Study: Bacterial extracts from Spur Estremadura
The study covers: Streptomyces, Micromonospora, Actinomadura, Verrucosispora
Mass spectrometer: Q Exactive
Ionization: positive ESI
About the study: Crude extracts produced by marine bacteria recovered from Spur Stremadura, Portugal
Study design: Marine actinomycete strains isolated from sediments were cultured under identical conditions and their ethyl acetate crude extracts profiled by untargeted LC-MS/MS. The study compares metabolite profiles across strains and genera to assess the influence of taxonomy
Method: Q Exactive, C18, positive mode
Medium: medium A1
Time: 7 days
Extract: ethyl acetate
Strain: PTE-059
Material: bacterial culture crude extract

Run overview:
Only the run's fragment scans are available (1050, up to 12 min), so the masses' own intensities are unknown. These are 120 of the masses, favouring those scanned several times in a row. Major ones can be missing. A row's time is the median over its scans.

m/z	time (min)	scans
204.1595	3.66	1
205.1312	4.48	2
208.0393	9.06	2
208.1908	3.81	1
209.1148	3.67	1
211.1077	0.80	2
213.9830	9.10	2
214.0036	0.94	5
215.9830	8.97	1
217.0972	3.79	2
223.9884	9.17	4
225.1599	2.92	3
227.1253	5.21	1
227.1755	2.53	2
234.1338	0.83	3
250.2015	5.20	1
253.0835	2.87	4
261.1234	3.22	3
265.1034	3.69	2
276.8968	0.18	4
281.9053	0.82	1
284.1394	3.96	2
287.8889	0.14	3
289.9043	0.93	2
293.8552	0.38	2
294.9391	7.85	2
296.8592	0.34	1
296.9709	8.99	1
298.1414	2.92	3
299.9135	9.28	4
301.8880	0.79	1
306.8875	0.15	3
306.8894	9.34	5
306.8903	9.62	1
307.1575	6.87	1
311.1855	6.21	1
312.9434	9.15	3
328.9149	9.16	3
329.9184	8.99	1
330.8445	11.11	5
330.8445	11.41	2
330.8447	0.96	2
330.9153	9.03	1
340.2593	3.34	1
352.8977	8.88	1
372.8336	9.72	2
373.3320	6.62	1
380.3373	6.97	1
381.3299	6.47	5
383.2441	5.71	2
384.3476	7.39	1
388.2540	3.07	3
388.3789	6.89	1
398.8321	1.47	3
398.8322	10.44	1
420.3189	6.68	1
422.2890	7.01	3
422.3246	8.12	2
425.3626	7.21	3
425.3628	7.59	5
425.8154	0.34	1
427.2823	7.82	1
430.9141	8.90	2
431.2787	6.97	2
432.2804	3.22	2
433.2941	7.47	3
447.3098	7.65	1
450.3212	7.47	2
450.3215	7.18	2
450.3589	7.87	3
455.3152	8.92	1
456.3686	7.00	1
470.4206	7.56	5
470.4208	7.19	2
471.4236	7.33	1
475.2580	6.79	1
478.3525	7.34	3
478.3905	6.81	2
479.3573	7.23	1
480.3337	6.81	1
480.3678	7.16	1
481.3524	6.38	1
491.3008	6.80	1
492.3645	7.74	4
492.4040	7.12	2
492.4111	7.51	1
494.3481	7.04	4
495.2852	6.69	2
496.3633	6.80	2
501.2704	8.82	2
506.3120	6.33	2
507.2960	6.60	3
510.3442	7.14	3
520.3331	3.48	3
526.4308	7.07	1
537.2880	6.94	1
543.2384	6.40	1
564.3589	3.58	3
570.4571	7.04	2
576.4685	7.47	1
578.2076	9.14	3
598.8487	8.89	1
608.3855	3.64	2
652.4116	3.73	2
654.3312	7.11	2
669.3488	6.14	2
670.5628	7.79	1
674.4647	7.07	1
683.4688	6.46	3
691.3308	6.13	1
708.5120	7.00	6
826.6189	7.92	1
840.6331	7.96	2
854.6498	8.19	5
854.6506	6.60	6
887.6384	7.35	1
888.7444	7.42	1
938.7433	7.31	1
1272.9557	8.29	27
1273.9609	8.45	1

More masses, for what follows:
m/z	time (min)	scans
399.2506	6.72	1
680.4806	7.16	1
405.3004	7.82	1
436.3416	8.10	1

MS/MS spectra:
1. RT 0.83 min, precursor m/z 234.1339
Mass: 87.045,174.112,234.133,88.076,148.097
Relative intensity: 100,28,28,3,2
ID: [M+H]+ of C10H19NO5; best candidate, uncertain: 2-[2-acetyloxyethyl(2-hydroxyethyl)amino]ethyl acetate, CC(=O)OCCN(CCO)CCOC(C)=O. Class: Carboxylic acids and derivatives.
Candidates for C10H19NO5 [M+H]+, with the chance of each: 64% 2-[2-acetyloxyethyl(2-hydroxyethyl)amino]ethyl acetate, CC(=O)OCCN(CCO)CCOC(C)=O; 36% other
Peak formulas, by exact mass: 87.045 C4H7O2+; 174.112 C8H16NO3+ (loss of C2H4O2); 234.133 precursor

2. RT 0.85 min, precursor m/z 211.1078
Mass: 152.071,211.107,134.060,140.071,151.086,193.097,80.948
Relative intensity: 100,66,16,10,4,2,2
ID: [M+H]+ of C10H14N2O3; best candidate, uncertain: CC(=O)NCc1c(CO)cnc(C)c1O.
Candidates for C10H14N2O3 [M+H]+, with the chance of each: 64% CC(=O)NCc1c(CO)cnc(C)c1O; 4% CC(=O)NCc1c(C)cc(C)n(O)c1=O; 4% CC(=O)OCc1cnc(C)c(O)c1CN; 28% other
Peak formulas, by exact mass: 134.060 C8H8NO+ (loss of C2H7NO2); 140.071 C7H10NO2+ (loss of C3H5NO); 151.086 C8H11N2O+ (loss of C2H4O2); 152.071 C8H10NO2+ (loss of C2H5NO); 211.107 precursor

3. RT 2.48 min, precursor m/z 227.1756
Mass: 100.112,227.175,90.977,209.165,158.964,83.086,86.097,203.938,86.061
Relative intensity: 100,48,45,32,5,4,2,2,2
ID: [M+H]+ of C12H22N2O2; best candidate, uncertain: 1,8-diazacyclotetradecane-2,7-dione, O=C1CCCCC(=O)NCCCCCCN1.
Candidates for C12H22N2O2 [M+H]+, with the chance of each: 65% 1,8-diazacyclotetradecane-2,7-dione, O=C1CCCCC(=O)NCCCCCCN1; 35% other
Peak formulas, by exact mass: 100.112 C6H14N+; 209.165 C12H21N2O+ (loss of H2O); 227.175 precursor

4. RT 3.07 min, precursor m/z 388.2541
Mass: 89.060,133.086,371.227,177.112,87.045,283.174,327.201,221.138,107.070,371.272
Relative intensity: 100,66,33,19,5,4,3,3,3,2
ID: [M+NH4]+ of C16H34O9: Octaethylene glycol, OCCOCCOCCOCCOCCOCCOCCOCCO.
Candidates for C16H34O9 [M+NH4]+, with the chance of each: 91% Octaethylene glycol, OCCOCCOCCOCCOCCOCCOCCOCCO; 9% other
Peak formulas, by exact mass: 87.045 C4H7O2+; 89.060 C4H9O2+ (*CCOCCO); 133.086 C6H13O3+ (*CCOCCOCCO); 177.112 C8H17O4+ (*CCOCCOCCOCCO); 371.227 C16H35O9+ (loss of NH3)

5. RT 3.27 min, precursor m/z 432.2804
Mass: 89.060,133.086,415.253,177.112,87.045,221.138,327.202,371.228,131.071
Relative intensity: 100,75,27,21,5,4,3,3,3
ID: [M+NH4]+ of C18H38O10, probably Nonaethylene glycol, OCCOCCOCCOCCOCCOCCOCCOCCOCCO.
Candidates for C18H38O10 [M+NH4]+, with the chance of each: 88% Nonaethylene glycol, OCCOCCOCCOCCOCCOCCOCCOCCOCCO; 12% other
Peak formulas, by exact mass: 87.045 C4H7O2+; 89.060 C4H9O2+ (*CCOCCO); 133.086 C6H13O3+ (*CCOCCOCCO); 177.112 C8H17O4+ (*CCOCCOCCOCCO); 221.138 C10H21O5+ (*CCOCCOCCOCCOCCO); 415.253 C18H39O10+ (loss of NH3)

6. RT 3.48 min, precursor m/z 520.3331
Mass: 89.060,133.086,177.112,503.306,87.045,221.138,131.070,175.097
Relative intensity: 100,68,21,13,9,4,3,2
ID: Level 2: undecaethylene glycol | C22H46O12 | [M+NH4]+ | OCCOCCOCCOCCOCCOCCOCCOCCOCCOCCOCCO.
Peak formulas, by exact mass: 87.045 C4H7O2+; 89.060 C4H9O2+ (*CCOCCO); 131.070 C6H11O3+; 133.086 C6H13O3+ (*CCOCCOCCO); 175.097 C8H15O4+; 177.112 C8H17O4+ (*CCOCCOCCOCCO); 221.138 C10H21O5+ (*CCOCCOCCOCCOCCO); 503.306 C22H47O12+ (loss of NH3)

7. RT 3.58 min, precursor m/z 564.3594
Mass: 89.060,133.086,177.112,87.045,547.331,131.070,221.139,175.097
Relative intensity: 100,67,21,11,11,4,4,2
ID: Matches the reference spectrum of dodecaethylene glycol. Formula C24H50O13, ion [M+NH4]+, structure OCCOCCOCCOCCOCCOCCOCCOCCOCCOCCOCCOCCO.
Peak formulas, by exact mass: 87.045 C4H7O2+; 89.060 C4H9O2+ (*CCOCCO); 131.070 C6H11O3+; 133.086 C6H13O3+ (*CCOCCOCCO); 175.097 C8H15O4+; 177.112 C8H17O4+ (*CCOCCOCCOCCO); 221.139 C10H21O5+ (*CCOCCOCCOCCOCCO); 547.331 C24H51O13+ (loss of NH3)

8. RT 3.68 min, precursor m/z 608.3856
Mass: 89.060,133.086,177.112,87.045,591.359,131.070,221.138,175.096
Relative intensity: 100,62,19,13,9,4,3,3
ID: Formula C26H54O14, ion [M+NH4]+. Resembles HO-PEG13-OH (OCCOCCOCCOCCOCCOCCOCCOCCOCCOCCOCCOCCOCCO) but not peak for peak; possibly an isomer.
Peak formulas, by exact mass: 87.045 C4H7O2+; 89.060 C4H9O2+; 133.086 C6H13O3+; 177.112 C8H17O4+; 221.138 C10H21O5+

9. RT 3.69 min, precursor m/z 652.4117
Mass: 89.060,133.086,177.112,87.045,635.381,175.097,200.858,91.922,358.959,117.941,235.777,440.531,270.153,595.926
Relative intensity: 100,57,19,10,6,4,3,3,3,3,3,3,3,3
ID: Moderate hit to HO-PEG14-OH, OCCOCCOCCOCCOCCOCCOCCOCCOCCOCCOCCOCCOCCOCCO; C28H58O15 as [M+NH4]+. The formula is firmer than the structure.
Peak formulas, by exact mass: 87.045 C4H7O2+; 89.060 C4H9O2+; 133.086 C6H13O3+; 175.097 C8H15O4+; 177.112 C8H17O4+

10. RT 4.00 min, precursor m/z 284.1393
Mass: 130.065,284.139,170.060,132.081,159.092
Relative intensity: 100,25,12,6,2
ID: C16H17N3O2, seen as [M+H]+. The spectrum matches cyclo(L-Trp-L-Pro), c1cccc2[nH]cc(CC3NC(=O)C4CCCN4C3=O)c12 (MSI level 2).
Peak formulas, by exact mass: 130.065 C9H8N+ indolylmethyl (quinolinium); 132.081 C9H10N+ (*Cc1c[nH]c2ccccc12); 159.092 C10H11N2+ tryptophan immonium; 170.060 C11H8NO+; 284.139 precursor

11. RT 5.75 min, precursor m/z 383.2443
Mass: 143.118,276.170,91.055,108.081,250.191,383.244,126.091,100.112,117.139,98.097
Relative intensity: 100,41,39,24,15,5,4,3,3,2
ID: [M+H]+ of C22H30N4O2, probably 1-benzyl-3-[6-(benzylcarbamoylamino)hexyl]urea, O=C(NCCCCCCNC(=O)NCc1ccccc1)NCc1ccccc1.
Candidates for C22H30N4O2 [M+H]+, with the chance of each: 74% 1-benzyl-3-[6-(benzylcarbamoylamino)hexyl]urea, O=C(NCCCCCCNC(=O)NCc1ccccc1)NCc1ccccc1; 26% other
Peak formulas, by exact mass: 91.055 C7H7+ benzyl/tropylium; 108.081 C7H10N+ (*NCc1ccccc1); 126.091 C7H12NO+; 143.118 C7H15N2O+; 250.191 C14H24N3O+ (*NCCCCCCNC(=O)NCc1ccccc1); 276.170 C15H22N3O2+ (*C(=O)NCCCCCCNC(=O)NCc1ccccc1); 383.244 precursor

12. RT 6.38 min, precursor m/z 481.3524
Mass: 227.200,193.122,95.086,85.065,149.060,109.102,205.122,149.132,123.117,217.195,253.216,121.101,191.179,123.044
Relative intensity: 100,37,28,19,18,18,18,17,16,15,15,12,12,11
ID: Tentatively Baulamycin A, CCC(=O)C(C)CC(C)CC(C)CCC(O)CC(O)C(CC(C)C)C(O)c1cc(O)cc(O)c1 or a related isomer (C28H48O6, [M+H]+).
Candidates for C28H48O6 [M+H]+, with the chance of each: 40% Baulamycin A, CCC(=O)C(C)CC(C)CC(C)CCC(O)CC(O)C(CC(C)C)C(O)c1cc(O)cc(O)c1; 8% CCC(=O)C(C)CC(C)CC(C)CCC(O)CC(O)C(C(C)CC)C(O)c1cc(O)cc(O)c1; 52% other
Peak formulas, by exact mass: 85.065 C5H9O+; 95.086 C7H11+; 109.102 C8H13+; 121.101 C9H13+; 123.044 C7H7O2+; 123.117 C9H15+; 149.060 C9H9O2+; 149.132 C11H17+; 191.179 C14H23+; 193.122 C12H17O2+; 205.122 C13H17O2+; 217.195 C16H25+; 227.200 C14H27O2+; 253.216 C16H29O2+

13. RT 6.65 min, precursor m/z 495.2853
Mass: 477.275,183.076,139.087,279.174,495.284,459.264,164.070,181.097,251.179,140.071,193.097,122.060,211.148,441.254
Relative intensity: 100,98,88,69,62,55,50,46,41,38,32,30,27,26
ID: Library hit: C(C)C1C(C)CC2C3CC4=CCC(=O)c5c(O)[nH]c(c5O)CCCNC(=O)C=CCC4C3C3OC3C12; C29H38N2O5; [M+H]+.
Peak formulas, by exact mass: 122.060 C7H8NO+; 139.087 C7H11N2O+; 140.071 C7H10NO2+; 164.070 C9H10NO2+; 181.097 C9H13N2O2+; 183.076 C8H11N2O3+; 193.097 C10H13N2O2+; 211.148 C16H19+; 251.179 C19H23+; 279.174 C20H23O+; 441.254 C29H33N2O2+ (loss of 3 H2O); 459.264 C29H35N2O3+ (loss of 2 H2O); 477.275 C29H37N2O4+ (loss of H2O); 495.284 precursor

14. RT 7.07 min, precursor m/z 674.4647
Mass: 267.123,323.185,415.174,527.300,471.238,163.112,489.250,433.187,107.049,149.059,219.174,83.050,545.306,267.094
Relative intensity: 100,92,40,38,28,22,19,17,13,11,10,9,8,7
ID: [M+NH4]+ of C39H60O8, probably CC(C)(C)c1cc(CCC(=O)OCC(CO)(CO)COC(=O)CCc2cc(C(C)(C)C)c(O)c(C(C)(C)C)c2)cc(C(C)(C)C)c1O.
Candidates for C39H60O8 [M+NH4]+, with the chance of each: 77% CC(C)(C)c1cc(CCC(=O)OCC(CO)(CO)COC(=O)CCc2cc(C(C)(C)C)c(O)c(C(C)(C)C)c2)cc(C(C)(C)C)c1O; 23% other
Peak formulas, by exact mass: 83.050 C5H7O+; 107.049 C7H7O+ hydroxybenzyl; 149.059 C9H9O2+; 163.112 C11H15O+; 219.174 C15H23O+ (*Cc1cc(C(C)(C)C)c(O)c(C(C)(C)C)c1); 267.123 C14H19O5+; 323.185 C18H27O5+; 433.187 C23H29O8+; 489.250 C27H37O8+

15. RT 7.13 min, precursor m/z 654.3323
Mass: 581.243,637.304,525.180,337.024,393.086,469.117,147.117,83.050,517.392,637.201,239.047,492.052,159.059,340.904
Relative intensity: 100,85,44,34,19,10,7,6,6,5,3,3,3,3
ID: [M+NH4]+ of C33H50O8P2; best candidate, uncertain: CC(C)(C)c1ccc(OP2(=O)OCC3(CO2)COP(=O)(Oc2ccc(C(C)(C)C)cc2C(C)(C)C)OC3)c(C(C)(C)C)c1. Class: Organic phosphoric acids and derivatives.
Candidates for C33H50O8P2 [M+NH4]+, with the chance of each: 66% CC(C)(C)c1ccc(OP2(=O)OCC3(CO2)COP(=O)(Oc2ccc(C(C)(C)C)cc2C(C)(C)C)OC3)c(C(C)(C)C)c1; 34% other
Peak formulas, by exact mass: 83.050 C5H7O+; 147.117 C11H15+; 337.024 C11H15O8P2+; 393.086 C15H23O8P2+; 469.117 C21H27O8P2+; 525.180 C25H35O8P2+; 581.243 C29H43O8P2+ (loss of C4H11N); 637.304 C33H51O8P2+ (loss of NH3)

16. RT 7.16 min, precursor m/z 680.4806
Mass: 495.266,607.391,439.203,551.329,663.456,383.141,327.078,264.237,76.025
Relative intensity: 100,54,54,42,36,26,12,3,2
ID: [M+NH4]+ of C42H63O4P, probably Tris(2,4-di-tert-butylphenyl)phosphate, CC(C)(C)c1ccc(OP(=O)(Oc2ccc(C(C)(C)C)cc2C(C)(C)C)Oc2ccc(C(C)(C)C)cc2C(C)(C)C)c(C(C)(C)C)c1. Class: Organic phosphoric acids and derivatives.
Candidates for C42H63O4P [M+NH4]+, with the chance of each: 76% Tris(2,4-di-tert-butylphenyl)phosphate, CC(C)(C)c1ccc(OP(=O)(Oc2ccc(C(C)(C)C)cc2C(C)(C)C)Oc2ccc(C(C)(C)C)cc2C(C)(C)C)c(C(C)(C)C)c1; 24% other
Peak formulas, by exact mass: 327.078 C18H16O4P+; 383.141 C22H24O4P+; 439.203 C26H32O4P+; 495.266 C30H40O4P+; 551.329 C34H48O4P+; 607.391 C38H56O4P+ (loss of C4H11N); 663.456 C42H64O4P+ (loss of NH3)

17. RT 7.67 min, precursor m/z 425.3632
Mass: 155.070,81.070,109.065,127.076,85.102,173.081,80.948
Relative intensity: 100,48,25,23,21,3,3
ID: [M+H]+ of C26H48O4, probably DINCH, CC(C)CCCCCCOC(=O)C1CCCCC1C(=O)OCCCCCCC(C)C.
Candidates for C26H48O4 [M+H]+, with the chance of each: 82% DINCH, CC(C)CCCCCCOC(=O)C1CCCCC1C(=O)OCCCCCCC(C)C; 4% dinonyl cyclohexane-1,2-dicarboxylate, CCCCCCCCCOC(=O)C1CCCCC1C(=O)OCCCCCCCCC; 14% other
Peak formulas, by exact mass: 81.070 C6H9+; 85.102 C6H13+ (*CCCC(C)C); 109.065 C7H9O+; 127.076 C7H11O2+; 155.070 C8H11O3+

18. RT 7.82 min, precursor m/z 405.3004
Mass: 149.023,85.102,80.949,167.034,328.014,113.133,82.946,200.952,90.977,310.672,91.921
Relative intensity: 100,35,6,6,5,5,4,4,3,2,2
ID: Tentatively 2-O-(6-methylheptyl) 1-O-nonyl benzene-1,2-dicarboxylate, CCCCCCCCCOC(=O)c1ccccc1C(=O)OCCCCCC(C)C or a related isomer (C25H40O4, [M+H]+).
Peak formulas, by exact mass: 85.102 C6H13+; 113.133 C8H17+; 149.023 C8H5O3+; 167.034 C8H7O4+

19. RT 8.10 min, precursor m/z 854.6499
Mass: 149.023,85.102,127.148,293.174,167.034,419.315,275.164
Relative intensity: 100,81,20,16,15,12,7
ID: Tentatively Diisononyl phthalate, CC(C)CCCCCCOC(=O)c1ccccc1C(=O)OCCCCCCC(C)C or a related isomer (C26H42O4, [2M+NH4]+). This ion alone may not settle the call.
Peak formulas, by exact mass: 85.102 C6H13+; 127.148 C9H19+; 149.023 C8H5O3+; 167.034 C8H7O4+; 275.164 C17H23O3+; 293.174 C17H25O4+; 419.315 C26H43O4+

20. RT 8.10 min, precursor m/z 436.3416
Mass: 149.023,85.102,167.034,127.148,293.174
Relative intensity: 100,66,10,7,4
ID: Comes out with scan 19, and together they fit one molecule, C26H42O4, as [2M+NH4]+ there and [M+NH4]+ here. [M+NH4]+ of C26H42O4; probably Diisononyl phthalate, CC(C)CCCCCCOC(=O)c1ccccc1C(=O)OCCCCCCC(C)C or a near isomer.
Peak formulas, by exact mass: 85.102 C6H13+; 127.148 C9H19+; 149.023 C8H5O3+; 167.034 C8H7O4+; 293.174 C17H25O4+

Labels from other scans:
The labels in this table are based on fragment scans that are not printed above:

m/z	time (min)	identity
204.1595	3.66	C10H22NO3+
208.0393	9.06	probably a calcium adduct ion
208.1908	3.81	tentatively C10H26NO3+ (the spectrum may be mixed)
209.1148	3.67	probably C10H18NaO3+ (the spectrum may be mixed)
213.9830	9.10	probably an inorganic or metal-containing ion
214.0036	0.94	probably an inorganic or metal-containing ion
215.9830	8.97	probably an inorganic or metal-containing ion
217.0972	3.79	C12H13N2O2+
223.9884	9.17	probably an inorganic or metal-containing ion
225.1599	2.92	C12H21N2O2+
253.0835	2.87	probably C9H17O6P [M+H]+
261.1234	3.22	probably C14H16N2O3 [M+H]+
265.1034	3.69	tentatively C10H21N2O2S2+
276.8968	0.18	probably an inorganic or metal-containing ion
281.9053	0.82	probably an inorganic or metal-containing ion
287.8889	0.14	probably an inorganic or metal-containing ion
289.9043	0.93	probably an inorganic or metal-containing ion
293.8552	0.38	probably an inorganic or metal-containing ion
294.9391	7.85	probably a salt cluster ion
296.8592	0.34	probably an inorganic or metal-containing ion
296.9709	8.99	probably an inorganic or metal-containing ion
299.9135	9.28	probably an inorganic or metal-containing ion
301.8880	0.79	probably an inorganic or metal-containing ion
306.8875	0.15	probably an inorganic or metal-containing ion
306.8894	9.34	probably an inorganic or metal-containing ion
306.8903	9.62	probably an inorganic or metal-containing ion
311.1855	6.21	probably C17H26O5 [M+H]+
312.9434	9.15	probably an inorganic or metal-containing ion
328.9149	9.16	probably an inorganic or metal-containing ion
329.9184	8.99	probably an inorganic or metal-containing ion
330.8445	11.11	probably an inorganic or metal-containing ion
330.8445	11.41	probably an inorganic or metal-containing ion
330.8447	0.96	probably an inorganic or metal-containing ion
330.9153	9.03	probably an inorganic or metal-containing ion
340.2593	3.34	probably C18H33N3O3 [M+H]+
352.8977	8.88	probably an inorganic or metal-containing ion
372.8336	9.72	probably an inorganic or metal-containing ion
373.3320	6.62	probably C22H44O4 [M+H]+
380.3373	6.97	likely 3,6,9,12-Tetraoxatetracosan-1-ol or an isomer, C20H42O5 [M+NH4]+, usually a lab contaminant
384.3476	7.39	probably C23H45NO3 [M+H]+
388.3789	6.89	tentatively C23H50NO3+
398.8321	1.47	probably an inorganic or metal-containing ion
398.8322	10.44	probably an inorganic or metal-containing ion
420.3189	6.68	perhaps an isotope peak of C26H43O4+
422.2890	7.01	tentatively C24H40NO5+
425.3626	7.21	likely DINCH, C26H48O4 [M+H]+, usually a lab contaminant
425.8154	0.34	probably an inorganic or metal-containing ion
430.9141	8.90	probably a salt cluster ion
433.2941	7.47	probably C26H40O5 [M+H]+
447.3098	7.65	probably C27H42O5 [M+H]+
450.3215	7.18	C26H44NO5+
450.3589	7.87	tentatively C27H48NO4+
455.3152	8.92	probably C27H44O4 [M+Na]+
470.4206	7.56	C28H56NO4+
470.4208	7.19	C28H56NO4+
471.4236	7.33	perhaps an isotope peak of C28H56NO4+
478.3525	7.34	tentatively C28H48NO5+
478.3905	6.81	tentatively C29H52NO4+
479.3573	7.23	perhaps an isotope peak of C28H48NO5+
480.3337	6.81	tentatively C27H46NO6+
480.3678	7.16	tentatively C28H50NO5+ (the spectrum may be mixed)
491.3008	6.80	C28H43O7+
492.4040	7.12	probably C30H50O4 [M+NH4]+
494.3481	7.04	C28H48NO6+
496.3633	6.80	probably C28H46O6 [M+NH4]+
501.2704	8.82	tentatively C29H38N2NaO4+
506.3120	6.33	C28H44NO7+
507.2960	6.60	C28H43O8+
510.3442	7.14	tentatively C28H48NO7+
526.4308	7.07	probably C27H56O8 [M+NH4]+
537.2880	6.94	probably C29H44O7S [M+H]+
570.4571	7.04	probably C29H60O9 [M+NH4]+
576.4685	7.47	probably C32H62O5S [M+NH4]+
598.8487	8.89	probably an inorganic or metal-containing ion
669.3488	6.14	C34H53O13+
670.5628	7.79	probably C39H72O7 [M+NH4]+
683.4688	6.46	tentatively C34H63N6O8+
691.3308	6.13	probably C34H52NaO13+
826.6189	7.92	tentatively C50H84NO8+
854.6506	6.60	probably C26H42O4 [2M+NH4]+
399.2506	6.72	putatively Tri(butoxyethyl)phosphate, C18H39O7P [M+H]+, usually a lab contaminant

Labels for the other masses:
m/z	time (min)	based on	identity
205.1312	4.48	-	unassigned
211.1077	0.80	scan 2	tentatively CC(=O)NCc1c(CO)cnc(C)c1O, C10H14N2O3 [M+H]+
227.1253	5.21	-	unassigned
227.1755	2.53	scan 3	tentatively 1,8-diazacyclotetradecane-2,7-dione, C12H22N2O2 [M+H]+, usually a lab contaminant
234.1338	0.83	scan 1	tentatively 2-[2-acetyloxyethyl(2-hydroxyethyl)amino]ethyl acetate, C10H19NO5 [M+H]+
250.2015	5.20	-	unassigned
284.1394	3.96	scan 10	putatively cyclo(L-Trp-L-Pro), C16H17N3O2 [M+H]+
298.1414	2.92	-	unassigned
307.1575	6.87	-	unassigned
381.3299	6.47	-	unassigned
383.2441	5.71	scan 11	likely 1-benzyl-3-[6-(benzylcarbamoylamino)hexyl]urea, C22H30N4O2 [M+H]+, usually a lab contaminant
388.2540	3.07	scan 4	Octaethylene glycol, C16H34O9 [M+NH4]+, usually a lab contaminant
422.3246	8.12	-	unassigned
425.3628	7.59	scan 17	likely DINCH, C26H48O4 [M+H]+, usually a lab contaminant
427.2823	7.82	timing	probably [M+Na]+ of the molecule that gives 405.3004 (C25H40O4), usually a lab contaminant
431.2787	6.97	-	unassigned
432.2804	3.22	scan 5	likely Nonaethylene glycol, C18H38O10 [M+NH4]+, usually a lab contaminant
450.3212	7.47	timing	probably [M+NH4]+ of the molecule that gives 433.2941 (C26H40O5)
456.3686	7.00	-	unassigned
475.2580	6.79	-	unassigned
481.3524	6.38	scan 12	tentatively Baulamycin A or an isomer, C28H48O6 [M+H]+
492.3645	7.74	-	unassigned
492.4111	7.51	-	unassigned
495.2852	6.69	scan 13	putatively CCC1C(C)CC2C3CC4=CCC(=O)c5c(O)[nH]c(c5O)CCCNC(=O)C=CCC4C3C3OC3C12, C29H38N2O5 [M+H]+
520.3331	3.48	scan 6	putatively undecaethylene glycol, C22H46O12 [M+NH4]+, usually a lab contaminant
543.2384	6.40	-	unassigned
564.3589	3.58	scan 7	putatively dodecaethylene glycol, C24H50O13 [M+NH4]+, usually a lab contaminant
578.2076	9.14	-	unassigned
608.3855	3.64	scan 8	tentatively HO-PEG13-OH or an isomer, C26H54O14 [M+NH4]+, usually a lab contaminant
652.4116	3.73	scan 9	tentatively HO-PEG14-OH or an isomer, C28H58O15 [M+NH4]+, usually a lab contaminant
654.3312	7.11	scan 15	tentatively CC(C)(C)c1ccc(OP2(=O)OCC3(CO2)COP(=O)(Oc2ccc(C(C)(C)C)cc2C(C)(C)C)OC3)c(C(C)(C)C)c1, C33H50O8P2 [M+NH4]+, usually a lab contaminant
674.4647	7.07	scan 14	likely CC(C)(C)c1cc(CCC(=O)OCC(CO)(CO)COC(=O)CCc2cc(C(C)(C)C)c(O)c(C(C)(C)C)c2)cc(C(C)(C)C)c1O, C39H60O8 [M+NH4]+, usually a lab contaminant
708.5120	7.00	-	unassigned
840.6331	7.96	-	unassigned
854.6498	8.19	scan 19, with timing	probably [2M+NH4]+ of the molecule that gives 436.3416 (likely Diisononyl phthalate or an isomer), usually a lab contaminant
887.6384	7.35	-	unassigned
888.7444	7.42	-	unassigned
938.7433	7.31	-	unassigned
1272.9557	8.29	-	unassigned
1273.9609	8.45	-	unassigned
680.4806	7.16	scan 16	likely Tris(2,4-di-tert-butylphenyl)phosphate, C42H63O4P [M+NH4]+, usually a lab contaminant
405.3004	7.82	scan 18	tentatively 2-O-(6-methylheptyl) 1-O-nonyl benzene-1,2-dicarboxylate or an isomer, C25H40O4 [M+H]+, usually a lab contaminant
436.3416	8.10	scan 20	likely Diisononyl phthalate or an isomer, C26H42O4 [M+NH4]+, usually a lab contaminant

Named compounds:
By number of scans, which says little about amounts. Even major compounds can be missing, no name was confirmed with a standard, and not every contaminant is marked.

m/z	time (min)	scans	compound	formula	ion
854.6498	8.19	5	likely Diisononyl phthalate or an isomer, usually a lab contaminant	C26H42O4	probably [2M+NH4]+
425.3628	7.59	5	likely DINCH, usually a lab contaminant	C26H48O4	[M+H]+
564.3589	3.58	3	putatively dodecaethylene glycol, usually a lab contaminant	C24H50O13	[M+NH4]+
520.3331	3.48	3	putatively undecaethylene glycol, usually a lab contaminant	C22H46O12	[M+NH4]+
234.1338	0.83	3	tentatively 2-[2-acetyloxyethyl(2-hydroxyethyl)amino]ethyl acetate	C10H19NO5	[M+H]+
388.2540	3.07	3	Octaethylene glycol, usually a lab contaminant	C16H34O9	[M+NH4]+
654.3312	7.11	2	tentatively CC(C)(C)c1ccc(OP2(=O)OCC3(CO2)COP(=O)(Oc2ccc(C(C)(C)C)cc2C(C)(C)C)OC3)c(C(C)(C)C)c1, usually a lab contaminant	C33H50O8P2	[M+NH4]+
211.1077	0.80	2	tentatively CC(=O)NCc1c(CO)cnc(C)c1O	C10H14N2O3	[M+H]+
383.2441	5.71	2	likely 1-benzyl-3-[6-(benzylcarbamoylamino)hexyl]urea, usually a lab contaminant	C22H30N4O2	[M+H]+
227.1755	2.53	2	tentatively 1,8-diazacyclotetradecane-2,7-dione, usually a lab contaminant	C12H22N2O2	[M+H]+
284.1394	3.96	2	putatively cyclo(L-Trp-L-Pro)	C16H17N3O2	[M+H]+
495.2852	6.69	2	putatively CCC1C(C)CC2C3CC4=CCC(=O)c5c(O)[nH]c(c5O)CCCNC(=O)C=CCC4C3C3OC3C12	C29H38N2O5	[M+H]+
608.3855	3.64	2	tentatively HO-PEG13-OH or an isomer, usually a lab contaminant	C26H54O14	[M+NH4]+
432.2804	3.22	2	likely Nonaethylene glycol, usually a lab contaminant	C18H38O10	[M+NH4]+
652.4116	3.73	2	tentatively HO-PEG14-OH or an isomer, usually a lab contaminant	C28H58O15	[M+NH4]+
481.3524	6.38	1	tentatively Baulamycin A or an isomer	C28H48O6	[M+H]+
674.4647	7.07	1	likely CC(C)(C)c1cc(CCC(=O)OCC(CO)(CO)COC(=O)CCc2cc(C(C)(C)C)c(O)c(C(C)(C)C)c2)cc(C(C)(C)C)c1O, usually a lab contaminant	C39H60O8	[M+NH4]+
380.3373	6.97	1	likely 3,6,9,12-Tetraoxatetracosan-1-ol or an isomer, usually a lab contaminant	C20H42O5	[M+NH4]+
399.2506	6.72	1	putatively Tri(butoxyethyl)phosphate, usually a lab contaminant	C18H39O7P	[M+H]+
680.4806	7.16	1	likely Tris(2,4-di-tert-butylphenyl)phosphate, usually a lab contaminant	C42H63O4P	[M+NH4]+
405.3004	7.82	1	tentatively 2-O-(6-methylheptyl) 1-O-nonyl benzene-1,2-dicarboxylate or an isomer, usually a lab contaminant	C25H40O4	[M+H]+